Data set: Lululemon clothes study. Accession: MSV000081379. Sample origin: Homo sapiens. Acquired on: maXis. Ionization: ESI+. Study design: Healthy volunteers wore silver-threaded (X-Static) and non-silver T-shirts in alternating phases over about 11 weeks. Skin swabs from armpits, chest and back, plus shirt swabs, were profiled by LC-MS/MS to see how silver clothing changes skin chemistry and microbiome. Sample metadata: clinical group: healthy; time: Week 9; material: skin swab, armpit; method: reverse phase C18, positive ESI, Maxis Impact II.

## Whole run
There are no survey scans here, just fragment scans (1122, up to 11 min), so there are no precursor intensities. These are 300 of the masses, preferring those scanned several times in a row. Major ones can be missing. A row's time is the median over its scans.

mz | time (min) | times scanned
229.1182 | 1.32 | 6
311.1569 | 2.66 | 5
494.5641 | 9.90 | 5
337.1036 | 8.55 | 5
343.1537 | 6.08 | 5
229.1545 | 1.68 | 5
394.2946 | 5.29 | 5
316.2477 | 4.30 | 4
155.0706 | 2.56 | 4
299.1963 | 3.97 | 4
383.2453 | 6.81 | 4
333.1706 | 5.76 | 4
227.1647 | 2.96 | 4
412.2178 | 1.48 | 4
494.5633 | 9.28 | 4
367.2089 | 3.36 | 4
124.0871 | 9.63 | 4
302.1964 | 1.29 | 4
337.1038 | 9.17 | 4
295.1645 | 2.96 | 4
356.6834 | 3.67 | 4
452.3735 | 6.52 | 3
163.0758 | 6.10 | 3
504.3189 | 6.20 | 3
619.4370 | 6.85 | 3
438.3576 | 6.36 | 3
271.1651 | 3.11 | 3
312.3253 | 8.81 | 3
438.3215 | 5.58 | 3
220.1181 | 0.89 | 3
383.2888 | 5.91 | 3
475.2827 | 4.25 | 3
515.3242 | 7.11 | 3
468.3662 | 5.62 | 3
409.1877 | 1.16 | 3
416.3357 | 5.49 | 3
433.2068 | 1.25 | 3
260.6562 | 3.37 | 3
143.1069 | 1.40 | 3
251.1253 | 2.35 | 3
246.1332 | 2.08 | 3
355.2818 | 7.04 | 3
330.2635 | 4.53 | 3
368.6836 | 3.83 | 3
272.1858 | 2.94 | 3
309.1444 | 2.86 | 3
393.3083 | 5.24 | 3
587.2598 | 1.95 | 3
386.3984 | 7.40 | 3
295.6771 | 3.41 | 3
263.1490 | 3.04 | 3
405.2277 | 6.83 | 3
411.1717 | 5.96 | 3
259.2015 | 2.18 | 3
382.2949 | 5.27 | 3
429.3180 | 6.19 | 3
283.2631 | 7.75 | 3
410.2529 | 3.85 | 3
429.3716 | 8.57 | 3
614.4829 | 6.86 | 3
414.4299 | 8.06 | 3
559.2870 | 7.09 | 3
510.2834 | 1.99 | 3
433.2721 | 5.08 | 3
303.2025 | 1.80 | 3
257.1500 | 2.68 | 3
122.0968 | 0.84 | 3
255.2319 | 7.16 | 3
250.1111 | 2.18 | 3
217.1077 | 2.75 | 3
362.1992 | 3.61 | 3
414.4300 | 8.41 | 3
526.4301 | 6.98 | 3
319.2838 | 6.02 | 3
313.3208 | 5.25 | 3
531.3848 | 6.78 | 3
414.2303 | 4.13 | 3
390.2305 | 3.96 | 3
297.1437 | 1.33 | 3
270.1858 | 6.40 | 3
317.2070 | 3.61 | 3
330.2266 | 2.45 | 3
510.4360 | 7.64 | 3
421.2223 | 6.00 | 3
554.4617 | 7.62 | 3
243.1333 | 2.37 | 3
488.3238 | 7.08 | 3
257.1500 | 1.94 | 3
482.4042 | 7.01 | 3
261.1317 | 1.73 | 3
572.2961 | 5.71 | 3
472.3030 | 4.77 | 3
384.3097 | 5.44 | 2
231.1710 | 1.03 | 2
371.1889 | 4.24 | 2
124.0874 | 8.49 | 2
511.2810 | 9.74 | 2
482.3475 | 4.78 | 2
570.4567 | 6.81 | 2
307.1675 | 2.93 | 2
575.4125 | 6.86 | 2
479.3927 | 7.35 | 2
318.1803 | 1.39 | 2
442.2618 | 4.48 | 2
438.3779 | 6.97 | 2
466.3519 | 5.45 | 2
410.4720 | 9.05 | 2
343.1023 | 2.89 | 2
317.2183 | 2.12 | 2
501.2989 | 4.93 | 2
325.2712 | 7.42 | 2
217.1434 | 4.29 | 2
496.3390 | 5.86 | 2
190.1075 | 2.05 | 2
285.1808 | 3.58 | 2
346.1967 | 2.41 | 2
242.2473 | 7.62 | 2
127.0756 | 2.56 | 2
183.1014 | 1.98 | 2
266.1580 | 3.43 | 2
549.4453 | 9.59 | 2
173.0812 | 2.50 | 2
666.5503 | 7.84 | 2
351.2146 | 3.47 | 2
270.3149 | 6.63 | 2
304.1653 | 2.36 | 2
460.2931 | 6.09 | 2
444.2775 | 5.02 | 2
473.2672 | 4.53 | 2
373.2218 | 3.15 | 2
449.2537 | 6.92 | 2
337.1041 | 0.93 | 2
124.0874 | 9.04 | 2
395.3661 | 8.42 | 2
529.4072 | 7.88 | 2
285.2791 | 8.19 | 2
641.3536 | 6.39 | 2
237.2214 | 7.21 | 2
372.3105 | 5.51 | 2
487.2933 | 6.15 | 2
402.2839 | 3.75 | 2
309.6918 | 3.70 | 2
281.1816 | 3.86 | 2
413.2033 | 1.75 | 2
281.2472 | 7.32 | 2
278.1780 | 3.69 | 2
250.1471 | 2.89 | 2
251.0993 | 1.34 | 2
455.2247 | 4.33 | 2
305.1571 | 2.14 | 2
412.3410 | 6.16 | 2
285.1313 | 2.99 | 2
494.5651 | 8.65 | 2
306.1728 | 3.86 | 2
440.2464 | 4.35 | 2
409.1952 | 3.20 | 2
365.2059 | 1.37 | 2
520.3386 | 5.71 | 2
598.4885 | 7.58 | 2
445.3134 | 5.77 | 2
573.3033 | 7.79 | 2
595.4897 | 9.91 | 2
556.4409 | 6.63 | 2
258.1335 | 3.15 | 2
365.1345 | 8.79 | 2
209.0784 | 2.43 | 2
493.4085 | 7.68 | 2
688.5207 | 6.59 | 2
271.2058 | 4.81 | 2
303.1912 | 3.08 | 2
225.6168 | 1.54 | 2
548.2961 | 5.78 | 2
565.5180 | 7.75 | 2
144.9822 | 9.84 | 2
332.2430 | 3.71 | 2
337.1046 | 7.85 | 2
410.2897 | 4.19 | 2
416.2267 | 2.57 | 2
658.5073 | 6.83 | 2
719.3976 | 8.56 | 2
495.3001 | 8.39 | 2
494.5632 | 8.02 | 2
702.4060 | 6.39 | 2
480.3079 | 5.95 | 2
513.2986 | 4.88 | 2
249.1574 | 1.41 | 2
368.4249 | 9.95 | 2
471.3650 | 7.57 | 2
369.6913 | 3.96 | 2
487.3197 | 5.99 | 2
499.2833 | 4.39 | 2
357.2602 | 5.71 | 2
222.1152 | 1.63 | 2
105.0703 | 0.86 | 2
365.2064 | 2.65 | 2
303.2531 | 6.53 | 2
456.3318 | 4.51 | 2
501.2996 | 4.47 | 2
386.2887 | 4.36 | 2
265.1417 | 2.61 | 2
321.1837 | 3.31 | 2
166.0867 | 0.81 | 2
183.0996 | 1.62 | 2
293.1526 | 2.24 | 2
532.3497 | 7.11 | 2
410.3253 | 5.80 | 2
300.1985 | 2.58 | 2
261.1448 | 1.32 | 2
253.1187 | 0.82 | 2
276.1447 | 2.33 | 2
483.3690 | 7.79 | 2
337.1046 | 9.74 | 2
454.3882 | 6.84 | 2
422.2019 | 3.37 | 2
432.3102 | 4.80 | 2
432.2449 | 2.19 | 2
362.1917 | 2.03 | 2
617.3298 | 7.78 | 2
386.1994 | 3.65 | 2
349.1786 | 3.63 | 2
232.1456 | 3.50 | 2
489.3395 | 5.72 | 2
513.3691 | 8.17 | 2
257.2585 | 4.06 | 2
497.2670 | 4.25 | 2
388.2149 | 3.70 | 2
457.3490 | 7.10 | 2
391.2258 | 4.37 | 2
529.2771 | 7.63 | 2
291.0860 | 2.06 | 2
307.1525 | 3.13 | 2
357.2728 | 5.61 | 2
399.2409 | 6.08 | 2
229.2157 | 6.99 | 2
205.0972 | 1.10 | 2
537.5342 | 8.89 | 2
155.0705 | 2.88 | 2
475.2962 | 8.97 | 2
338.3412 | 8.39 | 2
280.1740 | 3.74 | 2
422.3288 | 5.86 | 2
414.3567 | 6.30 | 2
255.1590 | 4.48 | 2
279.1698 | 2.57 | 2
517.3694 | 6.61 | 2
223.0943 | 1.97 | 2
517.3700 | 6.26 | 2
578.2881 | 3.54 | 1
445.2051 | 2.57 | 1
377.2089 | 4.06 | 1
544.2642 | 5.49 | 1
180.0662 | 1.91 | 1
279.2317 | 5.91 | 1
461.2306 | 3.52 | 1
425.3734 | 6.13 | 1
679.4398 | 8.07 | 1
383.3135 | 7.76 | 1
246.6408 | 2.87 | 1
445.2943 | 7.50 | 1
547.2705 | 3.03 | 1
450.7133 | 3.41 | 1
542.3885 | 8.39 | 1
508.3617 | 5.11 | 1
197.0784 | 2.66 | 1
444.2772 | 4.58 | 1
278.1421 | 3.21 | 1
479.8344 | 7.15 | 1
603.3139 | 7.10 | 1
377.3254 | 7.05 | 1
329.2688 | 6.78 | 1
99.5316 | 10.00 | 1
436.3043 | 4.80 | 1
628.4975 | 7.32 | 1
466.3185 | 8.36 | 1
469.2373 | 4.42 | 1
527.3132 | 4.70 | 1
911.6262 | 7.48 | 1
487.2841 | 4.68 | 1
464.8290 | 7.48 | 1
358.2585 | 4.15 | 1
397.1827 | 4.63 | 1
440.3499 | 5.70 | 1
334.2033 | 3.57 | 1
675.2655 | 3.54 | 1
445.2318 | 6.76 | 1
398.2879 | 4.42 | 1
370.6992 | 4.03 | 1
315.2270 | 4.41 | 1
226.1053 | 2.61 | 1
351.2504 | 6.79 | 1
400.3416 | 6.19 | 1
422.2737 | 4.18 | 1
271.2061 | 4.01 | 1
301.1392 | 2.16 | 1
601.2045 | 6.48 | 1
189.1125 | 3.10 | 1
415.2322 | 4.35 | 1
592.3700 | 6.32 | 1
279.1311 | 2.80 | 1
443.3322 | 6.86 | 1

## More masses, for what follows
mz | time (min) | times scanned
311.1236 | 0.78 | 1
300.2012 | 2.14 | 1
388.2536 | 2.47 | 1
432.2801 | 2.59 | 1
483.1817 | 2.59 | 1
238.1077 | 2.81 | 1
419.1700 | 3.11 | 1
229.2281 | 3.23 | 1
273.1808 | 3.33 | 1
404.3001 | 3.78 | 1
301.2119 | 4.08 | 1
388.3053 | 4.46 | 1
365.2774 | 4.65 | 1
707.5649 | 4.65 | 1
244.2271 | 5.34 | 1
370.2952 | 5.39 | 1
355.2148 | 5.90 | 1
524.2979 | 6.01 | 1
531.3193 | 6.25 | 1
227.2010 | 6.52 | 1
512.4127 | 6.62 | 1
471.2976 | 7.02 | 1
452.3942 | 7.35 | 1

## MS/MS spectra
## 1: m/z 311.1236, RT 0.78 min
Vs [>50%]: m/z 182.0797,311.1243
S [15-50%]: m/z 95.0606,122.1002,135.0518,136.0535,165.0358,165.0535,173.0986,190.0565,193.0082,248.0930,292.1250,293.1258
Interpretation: Tentatively Glutamyltyrosine, NC(CCC(=O)NC(Cc1ccc(O)cc1)C(=O)O)C(=O)O or a related isomer (C14H18N2O6, [M+H]+). A better scan would help confirm this.
Assigned peaks: 95.0606: C5H7N2+; 165.0535: C9H9O3+; 182.0797: C9H12NO3+; 248.0930: C13H14NO4+; 311.1243: C14H19N2O6+ precursor
Structure candidates for C14H18N2O6 [M+H]+, most likely first: Glutamyltyrosine, NC(CCC(=O)NC(Cc1ccc(O)cc1)C(=O)O)C(=O)O 0.35; alpha-Glutamyl-Tyrosine, NC(CCC(=O)O)C(=O)NC(Cc1ccc(O)cc1)C(=O)O 0.10; other 0.55

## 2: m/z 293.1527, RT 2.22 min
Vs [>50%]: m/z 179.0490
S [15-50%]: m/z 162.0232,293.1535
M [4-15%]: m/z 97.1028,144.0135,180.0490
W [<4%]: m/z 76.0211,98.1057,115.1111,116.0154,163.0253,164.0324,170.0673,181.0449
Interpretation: Likely S-(1-hydroxy-3-methylhexan-3-yl)-cysteinylglycine, CCCC(C)(CCO)SCC(N)C(=O)NCC(=O)O or a close isomer (C12H24N2O4S, [M+H]+). Likely class: Carboxylic acids and derivatives.
Assigned peaks: 97.1028: C7H13+; 162.0232: C5H8NO3S+; 179.0490: C5H11N2O3S+; 180.0490: C9H10NOS+; 293.1535: C12H25N2O4S+ precursor

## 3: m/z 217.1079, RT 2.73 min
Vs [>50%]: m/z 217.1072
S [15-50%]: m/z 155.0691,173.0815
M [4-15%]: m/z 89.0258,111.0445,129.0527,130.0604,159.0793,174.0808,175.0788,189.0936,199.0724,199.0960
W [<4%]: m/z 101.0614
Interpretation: Tentatively Lactone G (AA-DEG), O=C1CCCCC(=O)OCCOCCO1 (C10H16O5, [M+H]+). A better scan would help confirm this.
Assigned peaks: 101.0614: C5H9O2+; 111.0445: C6H7O2+; 155.0691: C8H11O3+; 173.0815: C8H13O4+; 199.0960: C10H15O4+; 217.1072: C10H17O5+ precursor
Structure candidates for C10H16O5 [M+H]+, most likely first: Lactone G (AA-DEG), O=C1CCCCC(=O)OCCOCCO1 0.58; other 0.42

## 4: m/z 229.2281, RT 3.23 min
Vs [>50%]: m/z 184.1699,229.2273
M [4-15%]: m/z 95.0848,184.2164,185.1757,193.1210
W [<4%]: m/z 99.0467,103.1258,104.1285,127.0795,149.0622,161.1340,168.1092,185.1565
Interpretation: [M+H]+ of C13H28N2O, probably N-[3-(dimethylamino)propyl]octanamide, CCCCCCCC(=O)NCCCN(C)C. A better scan would help confirm this.
Assigned peaks: 95.0848: C7H11+; 184.1699: C11H22NO+; 229.2273: C13H29N2O+ precursor
Structure candidates for C13H28N2O [M+H]+, most likely first: N-[3-(dimethylamino)propyl]octanamide, CCCCCCCC(=O)NCCCN(C)C 0.73; other 0.27

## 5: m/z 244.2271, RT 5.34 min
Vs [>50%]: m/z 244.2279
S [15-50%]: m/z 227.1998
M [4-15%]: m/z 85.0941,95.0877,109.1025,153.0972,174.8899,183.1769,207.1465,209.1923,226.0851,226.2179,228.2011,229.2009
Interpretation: Likely N-lauroylethanolamine, CCCCCCCCCCCC(=O)NCCO or a close isomer (C14H29NO2, [M+H]+).

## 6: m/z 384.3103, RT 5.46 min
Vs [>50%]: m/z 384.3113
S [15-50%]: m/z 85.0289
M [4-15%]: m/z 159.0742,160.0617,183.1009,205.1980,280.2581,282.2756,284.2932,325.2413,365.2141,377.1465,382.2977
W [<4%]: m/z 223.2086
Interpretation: Level 3: CAR 15:1 | C22H41NO4 | [M+H]+.
Assigned peaks: 85.0289: C4H5O2+; 160.0617: C6H10NO4+; 183.1009: C10H15O3+; 284.2932: C18H38NO+; 325.2413: C19H33O4+; 384.3113: C22H42NO4+ precursor

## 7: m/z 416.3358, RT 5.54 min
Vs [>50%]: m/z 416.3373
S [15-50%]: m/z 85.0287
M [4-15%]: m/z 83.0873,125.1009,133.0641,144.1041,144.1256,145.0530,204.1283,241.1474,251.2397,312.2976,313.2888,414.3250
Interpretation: acylcarnitine; CAR 16:0;O; C23H45NO5; [M+H]+.
Assigned peaks: 83.0873: C6H11+; 85.0287: C4H5O2+; 133.0641: C9H9O+; 251.2397: C17H31O+; 416.3373: C23H46NO5+ precursor

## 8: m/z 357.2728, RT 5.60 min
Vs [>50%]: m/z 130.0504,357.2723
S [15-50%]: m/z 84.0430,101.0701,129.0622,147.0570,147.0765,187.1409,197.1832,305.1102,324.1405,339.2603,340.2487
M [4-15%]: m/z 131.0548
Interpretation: Likely Gln-C14:0, CCCCCCCCCCCCCC(=O)NC(CCC(N)=O)C(=O)O or a close isomer (C19H36N2O4, [M+H]+). Likely class: Carboxylic acids and derivatives.
Assigned peaks: 84.0430: C4H6NO+; 101.0701: C4H9N2O+; 130.0504: C5H8NO3+; 147.0570: C8H7N2O+; 147.0765: C5H11N2O3+; 339.2603: C19H35N2O3+; 340.2487: C19H34NO4+; 357.2723: C19H37N2O4+ precursor
Structure candidates for C19H36N2O4 [M+H]+, most likely first: Gln-C14:0, CCCCCCCCCCCCCC(=O)NC(CCC(N)=O)C(=O)O 0.43; 5-amino-5-oxo-4-(tetradecanoylamino)pentanoic acid, CCCCCCCCCCCCCC(=O)NC(CCC(=O)O)C(N)=O 0.04; other 0.53

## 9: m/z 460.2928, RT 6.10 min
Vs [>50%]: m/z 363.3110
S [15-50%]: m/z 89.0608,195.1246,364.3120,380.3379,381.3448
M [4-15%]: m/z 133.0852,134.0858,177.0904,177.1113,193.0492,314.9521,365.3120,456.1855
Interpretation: Tentatively CCCCCCCCCCCCOCCOCCOCCOCCOS(=O)(=O)O or a related isomer (C20H42O8S, [M+NH4]+).
Assigned peaks: 89.0608: C4H9O2+; 133.0852: C6H13O3+; 177.0904: C11H13O2+; 177.1113: C8H17O4+; 195.1246: C8H19O5+; 363.3110: C20H43O5+

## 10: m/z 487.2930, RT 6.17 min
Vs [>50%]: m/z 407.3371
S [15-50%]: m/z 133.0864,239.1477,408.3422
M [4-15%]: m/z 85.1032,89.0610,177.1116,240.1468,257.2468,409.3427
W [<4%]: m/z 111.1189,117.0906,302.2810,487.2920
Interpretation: Likely C12-alkyl-5-ethoxy-sulfate, CCCCCCCCCCCCOCCOCCOCCOCCOCCOS(=O)(=O)O or a close isomer (C22H46O9S, [M+H]+).
Assigned peaks: 89.0610: C4H9O2+; 133.0864: C6H13O3+; 177.1116: C8H17O4+; 257.2468: C16H33O2+; 407.3371: C22H47O6+; 487.2920: C22H47O9S+ precursor

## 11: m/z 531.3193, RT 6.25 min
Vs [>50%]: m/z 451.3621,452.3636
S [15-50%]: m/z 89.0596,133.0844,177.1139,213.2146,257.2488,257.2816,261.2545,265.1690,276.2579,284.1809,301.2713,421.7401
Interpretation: Tentatively CCCCCCCCCCCCOCCOCCOCCOCCOCCOCCOS(=O)(=O)O or a related isomer (C24H50O10S, [M+H]+). A better scan would help confirm this.
Assigned peaks: 89.0596: C4H9O2+; 133.0844: C6H13O3+; 177.1139: C8H17O4+; 257.2488: C16H33O2+; 257.2816: C17H37O+; 301.2713: C18H37O3+; 451.3621: C24H51O7+

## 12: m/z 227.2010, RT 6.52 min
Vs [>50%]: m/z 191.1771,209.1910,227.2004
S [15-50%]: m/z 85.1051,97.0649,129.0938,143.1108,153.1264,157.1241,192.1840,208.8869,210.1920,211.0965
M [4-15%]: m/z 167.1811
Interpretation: Tentatively delta-Tetradecalactone, CCCCCCCCCC1CCCC(=O)O1 or a related isomer (C14H26O2, [M+H]+).

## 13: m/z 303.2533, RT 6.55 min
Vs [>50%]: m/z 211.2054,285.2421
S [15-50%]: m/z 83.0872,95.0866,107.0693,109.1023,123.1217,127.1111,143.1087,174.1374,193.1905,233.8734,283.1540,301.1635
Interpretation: Tentatively the lipid MG 14:0 (C17H34O4, [M+H]+). Some main peaks are unassigned, so the spectrum may be mixed.

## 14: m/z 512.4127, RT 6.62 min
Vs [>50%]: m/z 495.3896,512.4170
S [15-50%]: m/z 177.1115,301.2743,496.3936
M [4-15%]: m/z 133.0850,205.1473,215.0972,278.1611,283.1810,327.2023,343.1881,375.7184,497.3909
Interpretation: Tentatively Dodecylheptaglycol, CCCCCCCCCCCCOCCOCCOCCOCCOCCOCCOCCO or a related isomer (C26H54O8, [M+NH4]+). A better scan would help confirm this.
Assigned peaks: 133.0850: C6H13O3+; 177.1115: C8H17O4+; 278.1611: C12H24NO6+; 327.2023: C14H31O8+; 495.3896: C26H55O8+; 512.4170: C26H58NO8+ precursor

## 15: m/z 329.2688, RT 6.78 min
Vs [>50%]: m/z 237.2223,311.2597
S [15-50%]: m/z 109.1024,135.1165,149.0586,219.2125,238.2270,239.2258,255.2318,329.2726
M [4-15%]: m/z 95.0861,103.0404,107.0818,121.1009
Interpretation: Likely the lipid MG 16:1 (C19H36O4, [M+H]+).
Assigned peaks: 95.0861: C7H11+; 103.0404: C4H7O3+; 109.1024: C8H13+; 121.1009: C9H13+; 135.1165: C10H15+; 219.2125: C16H27+; 237.2223: C16H29O+; 255.2318: C16H31O2+; 311.2597: C19H35O3+; 329.2726: C19H37O4+ precursor

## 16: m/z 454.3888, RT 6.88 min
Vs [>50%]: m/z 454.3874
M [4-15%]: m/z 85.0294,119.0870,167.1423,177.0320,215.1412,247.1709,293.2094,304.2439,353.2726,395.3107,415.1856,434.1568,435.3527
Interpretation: Level 3: CAR 20:1 | C27H51NO4 | [M+H]+.
Assigned peaks: 85.0294: C4H5O2+; 119.0870: C9H11+; 167.1423: C11H19O+; 215.1412: C15H19O+; 247.1709: C16H23O2+; 353.2726: C21H37O4+; 454.3874: C27H52NO4+ precursor

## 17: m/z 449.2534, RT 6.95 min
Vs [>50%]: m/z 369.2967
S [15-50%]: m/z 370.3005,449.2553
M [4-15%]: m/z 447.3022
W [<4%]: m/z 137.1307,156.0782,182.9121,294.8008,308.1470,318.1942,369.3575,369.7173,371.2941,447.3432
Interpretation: Tentatively 2-[2-(2-tetradecoxyethoxy)ethoxy]ethyl hydrogen sulfate, CCCCCCCCCCCCCCOCCOCCOCCOS(=O)(=O)O or a related isomer (C20H42O7S, [M+Na]+). A better scan would help confirm this.
Assigned peaks: 369.2967: C20H42NaO4+; 449.2553: C20H42NaO7S+ precursor

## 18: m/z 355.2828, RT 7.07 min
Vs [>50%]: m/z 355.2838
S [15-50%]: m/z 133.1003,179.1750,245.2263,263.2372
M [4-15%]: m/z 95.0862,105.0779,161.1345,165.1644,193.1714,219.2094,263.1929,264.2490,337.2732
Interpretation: Likely the lipid MG 18:2 (C21H38O4, [M+H]+).

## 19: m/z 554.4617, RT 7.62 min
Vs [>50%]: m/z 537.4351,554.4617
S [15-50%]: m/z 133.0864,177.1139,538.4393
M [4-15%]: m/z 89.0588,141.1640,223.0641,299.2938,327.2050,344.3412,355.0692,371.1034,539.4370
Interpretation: Tentatively CCCCCCCCCCCCCCCOCCOCCOCCOCCOCCOCCOCCO or a related isomer (C29H60O8, [M+NH4]+).
Assigned peaks: 141.1640: C10H21+; 299.2938: C19H39O2+; 327.2050: C14H31O8+; 537.4351: C29H61O8+

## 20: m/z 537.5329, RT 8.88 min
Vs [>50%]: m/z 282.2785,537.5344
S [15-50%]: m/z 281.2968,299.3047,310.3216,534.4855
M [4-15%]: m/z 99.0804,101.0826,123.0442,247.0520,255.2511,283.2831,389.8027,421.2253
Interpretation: Tentatively N-[2-(hexadecanoylamino)ethyl]hexadecanamide, CCCCCCCCCCCCCCCC(=O)NCCNC(=O)CCCCCCCCCCCCCCC or a related isomer (C34H68N2O2, [M+H]+). A better scan would help confirm this.
Assigned peaks: 99.0804: C6H11O+; 123.0442: C7H7O2+; 281.2968: C18H37N2+; 282.2785: C18H36NO+; 299.3047: C18H39N2O+; 537.5344: C34H69N2O2+ precursor

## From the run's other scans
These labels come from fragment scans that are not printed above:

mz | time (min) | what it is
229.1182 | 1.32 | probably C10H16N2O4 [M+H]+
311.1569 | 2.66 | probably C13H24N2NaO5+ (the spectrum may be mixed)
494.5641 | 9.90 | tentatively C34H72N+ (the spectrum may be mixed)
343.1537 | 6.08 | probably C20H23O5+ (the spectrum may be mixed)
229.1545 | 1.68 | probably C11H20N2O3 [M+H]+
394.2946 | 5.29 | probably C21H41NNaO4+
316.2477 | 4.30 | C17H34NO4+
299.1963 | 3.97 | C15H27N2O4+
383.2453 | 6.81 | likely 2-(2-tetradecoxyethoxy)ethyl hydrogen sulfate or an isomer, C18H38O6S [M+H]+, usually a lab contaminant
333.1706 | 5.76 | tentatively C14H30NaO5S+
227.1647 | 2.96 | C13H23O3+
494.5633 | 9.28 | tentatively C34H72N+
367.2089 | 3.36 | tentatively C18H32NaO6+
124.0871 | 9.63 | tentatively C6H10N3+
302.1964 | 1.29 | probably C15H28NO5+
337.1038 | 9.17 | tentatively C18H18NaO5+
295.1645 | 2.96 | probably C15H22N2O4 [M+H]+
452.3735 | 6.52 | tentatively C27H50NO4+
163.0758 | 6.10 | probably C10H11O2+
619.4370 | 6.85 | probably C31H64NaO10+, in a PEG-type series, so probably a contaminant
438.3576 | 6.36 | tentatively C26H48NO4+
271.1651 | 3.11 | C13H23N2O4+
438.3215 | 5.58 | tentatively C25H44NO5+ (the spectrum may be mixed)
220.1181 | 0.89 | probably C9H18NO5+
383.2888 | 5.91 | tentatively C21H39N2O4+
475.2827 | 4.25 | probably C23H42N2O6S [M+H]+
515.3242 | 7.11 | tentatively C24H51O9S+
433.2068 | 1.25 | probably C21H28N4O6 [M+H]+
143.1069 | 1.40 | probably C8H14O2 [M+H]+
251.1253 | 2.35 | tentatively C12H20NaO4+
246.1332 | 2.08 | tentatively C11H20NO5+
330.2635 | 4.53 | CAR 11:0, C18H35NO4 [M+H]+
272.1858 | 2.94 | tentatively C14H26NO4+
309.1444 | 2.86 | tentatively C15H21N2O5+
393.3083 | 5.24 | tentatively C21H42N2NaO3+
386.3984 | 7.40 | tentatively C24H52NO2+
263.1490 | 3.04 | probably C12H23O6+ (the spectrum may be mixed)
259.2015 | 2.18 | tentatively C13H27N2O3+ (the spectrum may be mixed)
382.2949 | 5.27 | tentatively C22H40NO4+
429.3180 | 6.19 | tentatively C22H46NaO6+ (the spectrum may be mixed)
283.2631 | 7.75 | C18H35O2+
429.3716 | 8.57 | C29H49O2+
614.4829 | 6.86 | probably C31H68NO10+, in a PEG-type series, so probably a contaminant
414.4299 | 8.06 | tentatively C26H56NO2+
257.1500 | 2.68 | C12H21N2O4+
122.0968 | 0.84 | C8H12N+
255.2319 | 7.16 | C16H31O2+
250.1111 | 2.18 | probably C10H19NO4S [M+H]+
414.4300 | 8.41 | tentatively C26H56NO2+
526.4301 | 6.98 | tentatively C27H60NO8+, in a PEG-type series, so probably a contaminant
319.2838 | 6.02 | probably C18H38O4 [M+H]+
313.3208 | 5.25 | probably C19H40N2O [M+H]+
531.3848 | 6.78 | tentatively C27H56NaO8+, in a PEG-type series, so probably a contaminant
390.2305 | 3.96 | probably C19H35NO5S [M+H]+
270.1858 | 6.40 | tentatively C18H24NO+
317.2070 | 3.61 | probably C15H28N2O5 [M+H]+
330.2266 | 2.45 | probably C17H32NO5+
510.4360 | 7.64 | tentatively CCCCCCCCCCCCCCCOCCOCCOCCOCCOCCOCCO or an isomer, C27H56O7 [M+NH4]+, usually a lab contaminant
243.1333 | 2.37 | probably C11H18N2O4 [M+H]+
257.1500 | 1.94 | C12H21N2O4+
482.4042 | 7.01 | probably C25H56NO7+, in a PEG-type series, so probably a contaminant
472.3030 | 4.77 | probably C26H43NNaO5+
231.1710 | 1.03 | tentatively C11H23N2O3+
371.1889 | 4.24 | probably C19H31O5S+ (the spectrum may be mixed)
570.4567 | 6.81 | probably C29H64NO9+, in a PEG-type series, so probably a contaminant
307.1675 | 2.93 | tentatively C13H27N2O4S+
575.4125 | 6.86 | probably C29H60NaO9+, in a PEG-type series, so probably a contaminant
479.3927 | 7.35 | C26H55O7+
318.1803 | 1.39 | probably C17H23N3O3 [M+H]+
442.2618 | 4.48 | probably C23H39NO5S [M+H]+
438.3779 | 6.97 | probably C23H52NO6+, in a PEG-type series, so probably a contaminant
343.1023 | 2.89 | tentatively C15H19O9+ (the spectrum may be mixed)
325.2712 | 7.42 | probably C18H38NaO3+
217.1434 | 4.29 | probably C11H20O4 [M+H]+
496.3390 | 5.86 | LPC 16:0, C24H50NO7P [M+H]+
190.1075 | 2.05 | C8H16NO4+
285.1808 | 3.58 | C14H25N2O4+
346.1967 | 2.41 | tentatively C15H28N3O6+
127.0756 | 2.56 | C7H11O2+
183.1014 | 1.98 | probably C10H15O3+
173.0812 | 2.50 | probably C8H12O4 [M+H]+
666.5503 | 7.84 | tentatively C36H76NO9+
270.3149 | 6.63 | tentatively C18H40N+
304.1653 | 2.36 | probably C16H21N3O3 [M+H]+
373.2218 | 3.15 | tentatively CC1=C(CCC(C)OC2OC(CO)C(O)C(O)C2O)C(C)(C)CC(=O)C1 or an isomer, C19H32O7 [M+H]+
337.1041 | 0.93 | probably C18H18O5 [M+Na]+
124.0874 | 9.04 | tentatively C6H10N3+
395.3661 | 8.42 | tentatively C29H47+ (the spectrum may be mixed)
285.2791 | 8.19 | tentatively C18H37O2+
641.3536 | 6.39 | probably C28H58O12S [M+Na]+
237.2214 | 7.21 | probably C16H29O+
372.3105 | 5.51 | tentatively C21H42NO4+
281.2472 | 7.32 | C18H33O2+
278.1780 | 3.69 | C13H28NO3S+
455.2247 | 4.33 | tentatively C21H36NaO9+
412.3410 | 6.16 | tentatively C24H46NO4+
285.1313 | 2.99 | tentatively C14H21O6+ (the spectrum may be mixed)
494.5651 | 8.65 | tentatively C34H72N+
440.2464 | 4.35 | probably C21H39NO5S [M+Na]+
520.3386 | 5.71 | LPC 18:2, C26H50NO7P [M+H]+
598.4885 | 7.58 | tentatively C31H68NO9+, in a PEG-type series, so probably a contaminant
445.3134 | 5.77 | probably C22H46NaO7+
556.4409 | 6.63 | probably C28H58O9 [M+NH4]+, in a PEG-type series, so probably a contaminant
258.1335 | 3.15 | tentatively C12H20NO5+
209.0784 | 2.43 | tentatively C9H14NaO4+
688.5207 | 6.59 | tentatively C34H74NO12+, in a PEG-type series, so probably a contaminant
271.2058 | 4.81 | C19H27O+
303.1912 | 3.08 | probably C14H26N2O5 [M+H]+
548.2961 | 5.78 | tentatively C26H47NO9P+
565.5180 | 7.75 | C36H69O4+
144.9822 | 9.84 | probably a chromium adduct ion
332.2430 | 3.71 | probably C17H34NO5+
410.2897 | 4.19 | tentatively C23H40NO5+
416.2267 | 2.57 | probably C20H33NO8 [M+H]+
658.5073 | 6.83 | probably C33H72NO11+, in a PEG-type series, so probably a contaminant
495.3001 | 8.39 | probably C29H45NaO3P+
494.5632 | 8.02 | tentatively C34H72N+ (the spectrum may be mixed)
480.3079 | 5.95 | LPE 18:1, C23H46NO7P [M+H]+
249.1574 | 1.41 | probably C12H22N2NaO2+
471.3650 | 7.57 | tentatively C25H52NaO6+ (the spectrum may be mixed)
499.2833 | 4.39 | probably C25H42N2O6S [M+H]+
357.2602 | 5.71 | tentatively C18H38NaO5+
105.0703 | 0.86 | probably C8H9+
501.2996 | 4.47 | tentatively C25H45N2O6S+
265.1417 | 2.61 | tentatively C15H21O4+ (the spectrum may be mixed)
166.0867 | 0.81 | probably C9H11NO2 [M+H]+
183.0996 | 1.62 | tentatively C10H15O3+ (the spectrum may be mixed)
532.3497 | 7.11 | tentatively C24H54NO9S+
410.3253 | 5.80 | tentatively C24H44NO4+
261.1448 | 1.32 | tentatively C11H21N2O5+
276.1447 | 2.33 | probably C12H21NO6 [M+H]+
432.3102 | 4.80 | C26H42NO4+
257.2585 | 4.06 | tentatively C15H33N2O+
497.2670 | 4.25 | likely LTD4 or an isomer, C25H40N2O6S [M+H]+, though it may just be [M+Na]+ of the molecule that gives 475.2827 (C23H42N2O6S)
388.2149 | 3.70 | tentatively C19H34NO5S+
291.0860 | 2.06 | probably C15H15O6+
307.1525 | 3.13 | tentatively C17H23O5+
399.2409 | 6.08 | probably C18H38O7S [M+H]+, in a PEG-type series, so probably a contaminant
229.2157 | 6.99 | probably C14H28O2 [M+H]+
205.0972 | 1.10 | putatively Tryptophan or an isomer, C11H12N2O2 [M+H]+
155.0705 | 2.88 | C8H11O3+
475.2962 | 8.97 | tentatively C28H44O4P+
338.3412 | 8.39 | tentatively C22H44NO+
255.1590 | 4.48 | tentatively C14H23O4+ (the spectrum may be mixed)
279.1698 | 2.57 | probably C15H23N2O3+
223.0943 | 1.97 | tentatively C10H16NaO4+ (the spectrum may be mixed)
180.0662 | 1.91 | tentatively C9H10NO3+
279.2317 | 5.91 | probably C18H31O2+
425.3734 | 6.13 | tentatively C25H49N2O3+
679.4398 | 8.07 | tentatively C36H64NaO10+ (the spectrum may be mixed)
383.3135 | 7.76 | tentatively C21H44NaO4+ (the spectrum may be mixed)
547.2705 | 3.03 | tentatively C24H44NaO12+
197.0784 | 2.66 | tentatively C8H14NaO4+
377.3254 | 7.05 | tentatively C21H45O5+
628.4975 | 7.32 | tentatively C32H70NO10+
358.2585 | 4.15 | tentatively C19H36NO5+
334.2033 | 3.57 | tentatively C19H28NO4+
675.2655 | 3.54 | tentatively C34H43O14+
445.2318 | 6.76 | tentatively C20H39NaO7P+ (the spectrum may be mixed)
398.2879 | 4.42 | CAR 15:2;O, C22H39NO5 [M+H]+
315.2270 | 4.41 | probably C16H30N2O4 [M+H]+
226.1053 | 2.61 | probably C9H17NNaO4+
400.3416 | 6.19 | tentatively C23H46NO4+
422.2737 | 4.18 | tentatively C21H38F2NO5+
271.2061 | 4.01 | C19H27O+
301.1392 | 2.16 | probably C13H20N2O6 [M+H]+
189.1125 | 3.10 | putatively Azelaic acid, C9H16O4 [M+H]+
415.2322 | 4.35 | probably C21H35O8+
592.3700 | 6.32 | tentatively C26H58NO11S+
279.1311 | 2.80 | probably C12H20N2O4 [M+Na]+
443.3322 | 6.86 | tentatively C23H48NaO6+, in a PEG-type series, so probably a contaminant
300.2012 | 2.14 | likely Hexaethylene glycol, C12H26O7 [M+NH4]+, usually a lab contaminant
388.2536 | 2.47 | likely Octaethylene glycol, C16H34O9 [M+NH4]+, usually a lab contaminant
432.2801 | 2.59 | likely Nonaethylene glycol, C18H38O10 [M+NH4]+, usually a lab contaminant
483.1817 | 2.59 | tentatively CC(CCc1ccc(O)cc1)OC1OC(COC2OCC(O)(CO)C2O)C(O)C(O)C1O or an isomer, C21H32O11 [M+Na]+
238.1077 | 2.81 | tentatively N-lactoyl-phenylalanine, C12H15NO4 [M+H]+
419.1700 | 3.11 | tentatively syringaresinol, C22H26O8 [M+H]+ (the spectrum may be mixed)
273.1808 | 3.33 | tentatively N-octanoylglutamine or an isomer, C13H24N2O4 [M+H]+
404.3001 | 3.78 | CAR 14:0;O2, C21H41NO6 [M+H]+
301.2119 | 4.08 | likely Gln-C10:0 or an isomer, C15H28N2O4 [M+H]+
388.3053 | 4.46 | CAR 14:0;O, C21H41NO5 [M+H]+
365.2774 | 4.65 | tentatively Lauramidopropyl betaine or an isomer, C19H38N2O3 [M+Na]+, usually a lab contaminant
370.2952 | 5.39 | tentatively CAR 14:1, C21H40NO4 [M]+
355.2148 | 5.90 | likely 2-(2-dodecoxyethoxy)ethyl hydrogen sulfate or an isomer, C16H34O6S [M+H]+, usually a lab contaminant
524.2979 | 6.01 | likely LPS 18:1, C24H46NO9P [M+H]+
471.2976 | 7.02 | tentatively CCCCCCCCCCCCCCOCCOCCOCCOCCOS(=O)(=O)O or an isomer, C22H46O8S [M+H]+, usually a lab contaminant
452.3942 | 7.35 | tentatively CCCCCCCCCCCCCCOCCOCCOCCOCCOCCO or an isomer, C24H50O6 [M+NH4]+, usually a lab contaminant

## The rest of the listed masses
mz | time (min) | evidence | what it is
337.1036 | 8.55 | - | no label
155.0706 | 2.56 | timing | probably [M+H-H2O]+ of the molecule that gives 173.0812 (C8H12O4)
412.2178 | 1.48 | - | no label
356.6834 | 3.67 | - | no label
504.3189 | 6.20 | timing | probably [M+NH4]+ of the molecule that gives 487.2933 (likely C12-alkyl-5-ethoxy-sulfate or an isomer), usually a lab contaminant
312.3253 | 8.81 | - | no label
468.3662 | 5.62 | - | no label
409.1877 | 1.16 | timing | probably [2M+H]+ of the molecule that gives 205.0972 (putatively Tryptophan or an isomer)
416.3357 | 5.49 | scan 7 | CAR 16:0;O, C23H45NO5 [M+H]+
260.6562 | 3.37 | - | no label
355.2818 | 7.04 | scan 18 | likely MG 18:2, C21H38O4 [M+H]+
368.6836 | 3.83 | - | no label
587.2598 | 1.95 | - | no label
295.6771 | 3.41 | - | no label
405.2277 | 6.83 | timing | probably [M+Na]+ of the molecule that gives 383.2453 (C18H38O6S), usually a lab contaminant
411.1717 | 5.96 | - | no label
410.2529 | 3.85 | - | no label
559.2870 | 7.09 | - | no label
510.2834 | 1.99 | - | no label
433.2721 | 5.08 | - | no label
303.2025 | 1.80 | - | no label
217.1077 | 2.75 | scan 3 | tentatively Lactone G (AA-DEG), C10H16O5 [M+H]+, usually a lab contaminant
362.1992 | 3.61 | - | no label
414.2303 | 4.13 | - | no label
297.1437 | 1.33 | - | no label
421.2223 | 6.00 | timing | probably [M+Na]+ of the molecule that gives 399.2409 (C18H38O7S), in a PEG-type series, so probably a contaminant
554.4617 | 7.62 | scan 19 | tentatively CCCCCCCCCCCCCCCOCCOCCOCCOCCOCCOCCOCCO or an isomer, C29H60O8 [M+NH4]+, usually a lab contaminant
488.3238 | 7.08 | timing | probably [M+NH4]+ of the molecule that gives 471.2976 (tentatively CCCCCCCCCCCCCCOCCOCCOCCOCCOS(=O)(=O)O or an isomer), usually a lab contaminant
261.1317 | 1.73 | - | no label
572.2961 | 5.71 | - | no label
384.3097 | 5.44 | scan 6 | CAR 15:1, C22H41NO4 [M+H]+
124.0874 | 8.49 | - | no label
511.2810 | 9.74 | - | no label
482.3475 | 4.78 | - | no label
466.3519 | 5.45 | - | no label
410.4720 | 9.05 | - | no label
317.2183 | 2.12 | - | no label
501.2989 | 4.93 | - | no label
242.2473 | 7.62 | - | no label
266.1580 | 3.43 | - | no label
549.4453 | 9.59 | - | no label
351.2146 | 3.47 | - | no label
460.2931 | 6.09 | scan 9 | tentatively CCCCCCCCCCCCOCCOCCOCCOCCOS(=O)(=O)O or an isomer, C20H42O8S [M+NH4]+, usually a lab contaminant
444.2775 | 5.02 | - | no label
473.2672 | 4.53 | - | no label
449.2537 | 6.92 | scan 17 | tentatively 2-[2-(2-tetradecoxyethoxy)ethoxy]ethyl hydrogen sulfate or an isomer, C20H42O7S [M+Na]+, usually a lab contaminant
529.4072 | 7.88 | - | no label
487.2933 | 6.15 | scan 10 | likely C12-alkyl-5-ethoxy-sulfate or an isomer, C22H46O9S [M+H]+, usually a lab contaminant
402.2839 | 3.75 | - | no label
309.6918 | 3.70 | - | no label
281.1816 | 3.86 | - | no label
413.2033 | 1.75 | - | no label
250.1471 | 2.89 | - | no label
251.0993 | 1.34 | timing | probably [M+Na]+ of the molecule that gives 229.1182 (C10H16N2O4)
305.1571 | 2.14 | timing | probably [M+Na]+ of the molecule that gives 300.2012 (likely Hexaethylene glycol), usually a lab contaminant
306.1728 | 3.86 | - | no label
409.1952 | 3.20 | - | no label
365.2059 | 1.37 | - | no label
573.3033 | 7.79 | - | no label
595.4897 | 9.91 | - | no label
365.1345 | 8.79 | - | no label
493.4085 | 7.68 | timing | probably [M+H]+ of the molecule that gives 510.4360 (tentatively CCCCCCCCCCCCCCCOCCOCCOCCOCCOCCOCCO or an isomer), usually a lab contaminant
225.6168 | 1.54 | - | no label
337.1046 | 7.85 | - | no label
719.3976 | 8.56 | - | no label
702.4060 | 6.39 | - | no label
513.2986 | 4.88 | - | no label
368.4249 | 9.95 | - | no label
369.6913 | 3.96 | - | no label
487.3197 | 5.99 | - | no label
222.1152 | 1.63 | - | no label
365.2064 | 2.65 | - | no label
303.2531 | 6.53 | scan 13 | tentatively MG 14:0, C17H34O4 [M+H]+ (the spectrum may be mixed)
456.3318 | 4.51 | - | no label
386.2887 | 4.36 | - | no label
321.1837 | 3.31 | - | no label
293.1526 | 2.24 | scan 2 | likely S-(1-hydroxy-3-methylhexan-3-yl)-cysteinylglycine or an isomer, C12H24N2O4S [M+H]+
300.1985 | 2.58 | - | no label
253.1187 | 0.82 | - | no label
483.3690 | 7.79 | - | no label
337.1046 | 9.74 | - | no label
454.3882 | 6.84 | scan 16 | CAR 20:1, C27H51NO4 [M+H]+
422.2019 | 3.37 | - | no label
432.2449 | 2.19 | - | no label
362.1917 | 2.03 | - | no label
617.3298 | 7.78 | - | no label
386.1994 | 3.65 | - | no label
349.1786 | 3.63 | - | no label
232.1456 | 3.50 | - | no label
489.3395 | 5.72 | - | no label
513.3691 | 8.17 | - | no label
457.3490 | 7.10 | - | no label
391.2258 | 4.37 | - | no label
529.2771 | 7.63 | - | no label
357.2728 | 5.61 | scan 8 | likely Gln-C14:0 or an isomer, C19H36N2O4 [M+H]+
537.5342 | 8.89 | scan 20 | tentatively N-[2-(hexadecanoylamino)ethyl]hexadecanamide or an isomer, C34H68N2O2 [M+H]+, usually a lab contaminant
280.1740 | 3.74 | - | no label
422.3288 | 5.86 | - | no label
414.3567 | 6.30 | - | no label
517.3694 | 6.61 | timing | probably [M+Na]+ of the molecule that gives 512.4127 (tentatively Dodecylheptaglycol or an isomer), usually a lab contaminant
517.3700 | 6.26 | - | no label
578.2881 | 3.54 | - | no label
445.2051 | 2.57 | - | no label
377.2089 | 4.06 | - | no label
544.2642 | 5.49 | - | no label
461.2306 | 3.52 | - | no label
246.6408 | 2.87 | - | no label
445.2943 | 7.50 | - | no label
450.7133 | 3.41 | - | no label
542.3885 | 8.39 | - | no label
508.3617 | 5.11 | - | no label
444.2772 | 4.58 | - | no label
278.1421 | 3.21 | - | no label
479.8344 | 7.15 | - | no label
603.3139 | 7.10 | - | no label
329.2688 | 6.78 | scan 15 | likely MG 16:1, C19H36O4 [M+H]+
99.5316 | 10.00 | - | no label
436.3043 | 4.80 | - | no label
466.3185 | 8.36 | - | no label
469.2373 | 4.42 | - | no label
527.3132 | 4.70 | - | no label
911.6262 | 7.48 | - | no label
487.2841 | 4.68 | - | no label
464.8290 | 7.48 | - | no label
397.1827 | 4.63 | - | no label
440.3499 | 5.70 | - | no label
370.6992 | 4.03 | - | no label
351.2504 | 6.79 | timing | probably [M+Na]+ of the molecule that gives 329.2688 (likely MG 16:1)
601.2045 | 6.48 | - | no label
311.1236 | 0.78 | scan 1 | tentatively Glutamyltyrosine or an isomer, C14H18N2O6 [M+H]+
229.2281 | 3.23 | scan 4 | likely N-[3-(dimethylamino)propyl]octanamide, C13H28N2O [M+H]+, usually a lab contaminant
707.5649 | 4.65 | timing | probably [2M+Na]+ of the molecule that gives 365.2774 (tentatively Lauramidopropyl betaine or an isomer), usually a lab contaminant
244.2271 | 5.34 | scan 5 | likely N-lauroylethanolamine or an isomer, C14H29NO2 [M+H]+
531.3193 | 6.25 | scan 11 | tentatively CCCCCCCCCCCCOCCOCCOCCOCCOCCOCCOS(=O)(=O)O or an isomer, C24H50O10S [M+H]+, usually a lab contaminant
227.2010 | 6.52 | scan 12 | tentatively delta-Tetradecalactone or an isomer, C14H26O2 [M+H]+
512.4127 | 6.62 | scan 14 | tentatively Dodecylheptaglycol or an isomer, C26H54O8 [M+NH4]+, usually a lab contaminant

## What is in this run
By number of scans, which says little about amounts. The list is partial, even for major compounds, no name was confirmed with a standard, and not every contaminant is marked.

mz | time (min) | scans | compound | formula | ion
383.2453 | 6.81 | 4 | likely 2-(2-tetradecoxyethoxy)ethyl hydrogen sulfate or an isomer, usually a lab contaminant | C18H38O6S | [M+H]+
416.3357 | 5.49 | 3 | CAR 16:0;O | C23H45NO5 | [M+H]+
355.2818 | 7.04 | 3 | likely MG 18:2 | C21H38O4 | [M+H]+
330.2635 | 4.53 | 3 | CAR 11:0 | C18H35NO4 | [M+H]+
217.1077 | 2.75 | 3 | tentatively Lactone G (AA-DEG), usually a lab contaminant | C10H16O5 | [M+H]+
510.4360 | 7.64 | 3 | tentatively CCCCCCCCCCCCCCCOCCOCCOCCOCCOCCOCCO or an isomer, usually a lab contaminant | C27H56O7 | [M+NH4]+
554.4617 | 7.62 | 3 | tentatively CCCCCCCCCCCCCCCOCCOCCOCCOCCOCCOCCOCCO or an isomer, usually a lab contaminant | C29H60O8 | [M+NH4]+
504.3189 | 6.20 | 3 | likely C12-alkyl-5-ethoxy-sulfate or an isomer, usually a lab contaminant | C22H46O9S | probably [M+NH4]+
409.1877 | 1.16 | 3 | putatively Tryptophan or an isomer | C11H12N2O2 | probably [2M+H]+
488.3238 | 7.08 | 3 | tentatively CCCCCCCCCCCCCCOCCOCCOCCOCCOS(=O)(=O)O or an isomer, usually a lab contaminant | C22H46O8S | probably [M+NH4]+
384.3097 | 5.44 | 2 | CAR 15:1 | C22H41NO4 | [M+H]+
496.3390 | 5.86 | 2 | LPC 16:0 | C24H50NO7P | [M+H]+
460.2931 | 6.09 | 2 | tentatively CCCCCCCCCCCCOCCOCCOCCOCCOS(=O)(=O)O or an isomer, usually a lab contaminant | C20H42O8S | [M+NH4]+
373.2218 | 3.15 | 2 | tentatively CC1=C(CCC(C)OC2OC(CO)C(O)C(O)C2O)C(C)(C)CC(=O)C1 or an isomer | C19H32O7 | [M+H]+
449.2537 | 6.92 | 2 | tentatively 2-[2-(2-tetradecoxyethoxy)ethoxy]ethyl hydrogen sulfate or an isomer, usually a lab contaminant | C20H42O7S | [M+Na]+
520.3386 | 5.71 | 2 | LPC 18:2 | C26H50NO7P | [M+H]+
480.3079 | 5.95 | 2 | LPE 18:1 | C23H46NO7P | [M+H]+
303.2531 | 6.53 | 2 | tentatively MG 14:0 (the spectrum may be mixed) | C17H34O4 | [M+H]+
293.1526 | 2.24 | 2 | likely S-(1-hydroxy-3-methylhexan-3-yl)-cysteinylglycine or an isomer | C12H24N2O4S | [M+H]+
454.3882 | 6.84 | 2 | CAR 20:1 | C27H51NO4 | [M+H]+
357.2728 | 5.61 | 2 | likely Gln-C14:0 or an isomer | C19H36N2O4 | [M+H]+
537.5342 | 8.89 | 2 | tentatively N-[2-(hexadecanoylamino)ethyl]hexadecanamide or an isomer, usually a lab contaminant | C34H68N2O2 | [M+H]+
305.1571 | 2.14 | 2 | likely Hexaethylene glycol, usually a lab contaminant | C12H26O7 | probably [M+Na]+
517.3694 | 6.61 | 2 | tentatively Dodecylheptaglycol or an isomer, usually a lab contaminant | C26H54O8 | probably [M+Na]+
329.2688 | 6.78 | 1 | likely MG 16:1 | C19H36O4 | [M+H]+
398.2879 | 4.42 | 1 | CAR 15:2;O | C22H39NO5 | [M+H]+
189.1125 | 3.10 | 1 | putatively Azelaic acid | C9H16O4 | [M+H]+
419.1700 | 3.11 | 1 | tentatively syringaresinol (the spectrum may be mixed) | C22H26O8 | [M+H]+
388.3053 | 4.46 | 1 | CAR 14:0;O | C21H41NO5 | [M+H]+
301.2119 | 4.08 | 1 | likely Gln-C10:0 or an isomer | C15H28N2O4 | [M+H]+
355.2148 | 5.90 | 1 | likely 2-(2-dodecoxyethoxy)ethyl hydrogen sulfate or an isomer, usually a lab contaminant | C16H34O6S | [M+H]+
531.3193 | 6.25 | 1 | tentatively CCCCCCCCCCCCOCCOCCOCCOCCOCCOCCOS(=O)(=O)O or an isomer, usually a lab contaminant | C24H50O10S | [M+H]+
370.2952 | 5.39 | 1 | tentatively CAR 14:1 | C21H40NO4 | [M]+
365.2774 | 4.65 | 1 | tentatively Lauramidopropyl betaine or an isomer, usually a lab contaminant | C19H38N2O3 | [M+Na]+
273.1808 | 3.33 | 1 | tentatively N-octanoylglutamine or an isomer | C13H24N2O4 | [M+H]+
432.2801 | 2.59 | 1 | likely Nonaethylene glycol, usually a lab contaminant | C18H38O10 | [M+NH4]+
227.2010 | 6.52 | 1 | tentatively delta-Tetradecalactone or an isomer | C14H26O2 | [M+H]+
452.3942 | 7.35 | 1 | tentatively CCCCCCCCCCCCCCOCCOCCOCCOCCOCCO or an isomer, usually a lab contaminant | C24H50O6 | [M+NH4]+
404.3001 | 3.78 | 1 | CAR 14:0;O2 | C21H41NO6 | [M+H]+
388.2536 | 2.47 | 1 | likely Octaethylene glycol, usually a lab contaminant | C16H34O9 | [M+NH4]+
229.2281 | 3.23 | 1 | likely N-[3-(dimethylamino)propyl]octanamide, usually a lab contaminant | C13H28N2O | [M+H]+
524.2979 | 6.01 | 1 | likely LPS 18:1 | C24H46NO9P | [M+H]+
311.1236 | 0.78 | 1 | tentatively Glutamyltyrosine or an isomer | C14H18N2O6 | [M+H]+
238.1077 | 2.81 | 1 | tentatively N-lactoyl-phenylalanine | C12H15NO4 | [M+H]+
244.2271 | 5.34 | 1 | likely N-lauroylethanolamine or an isomer | C14H29NO2 | [M+H]+
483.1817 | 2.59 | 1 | tentatively CC(CCc1ccc(O)cc1)OC1OC(COC2OCC(O)(CO)C2O)C(O)C(O)C1O or an isomer | C21H32O11 | [M+Na]+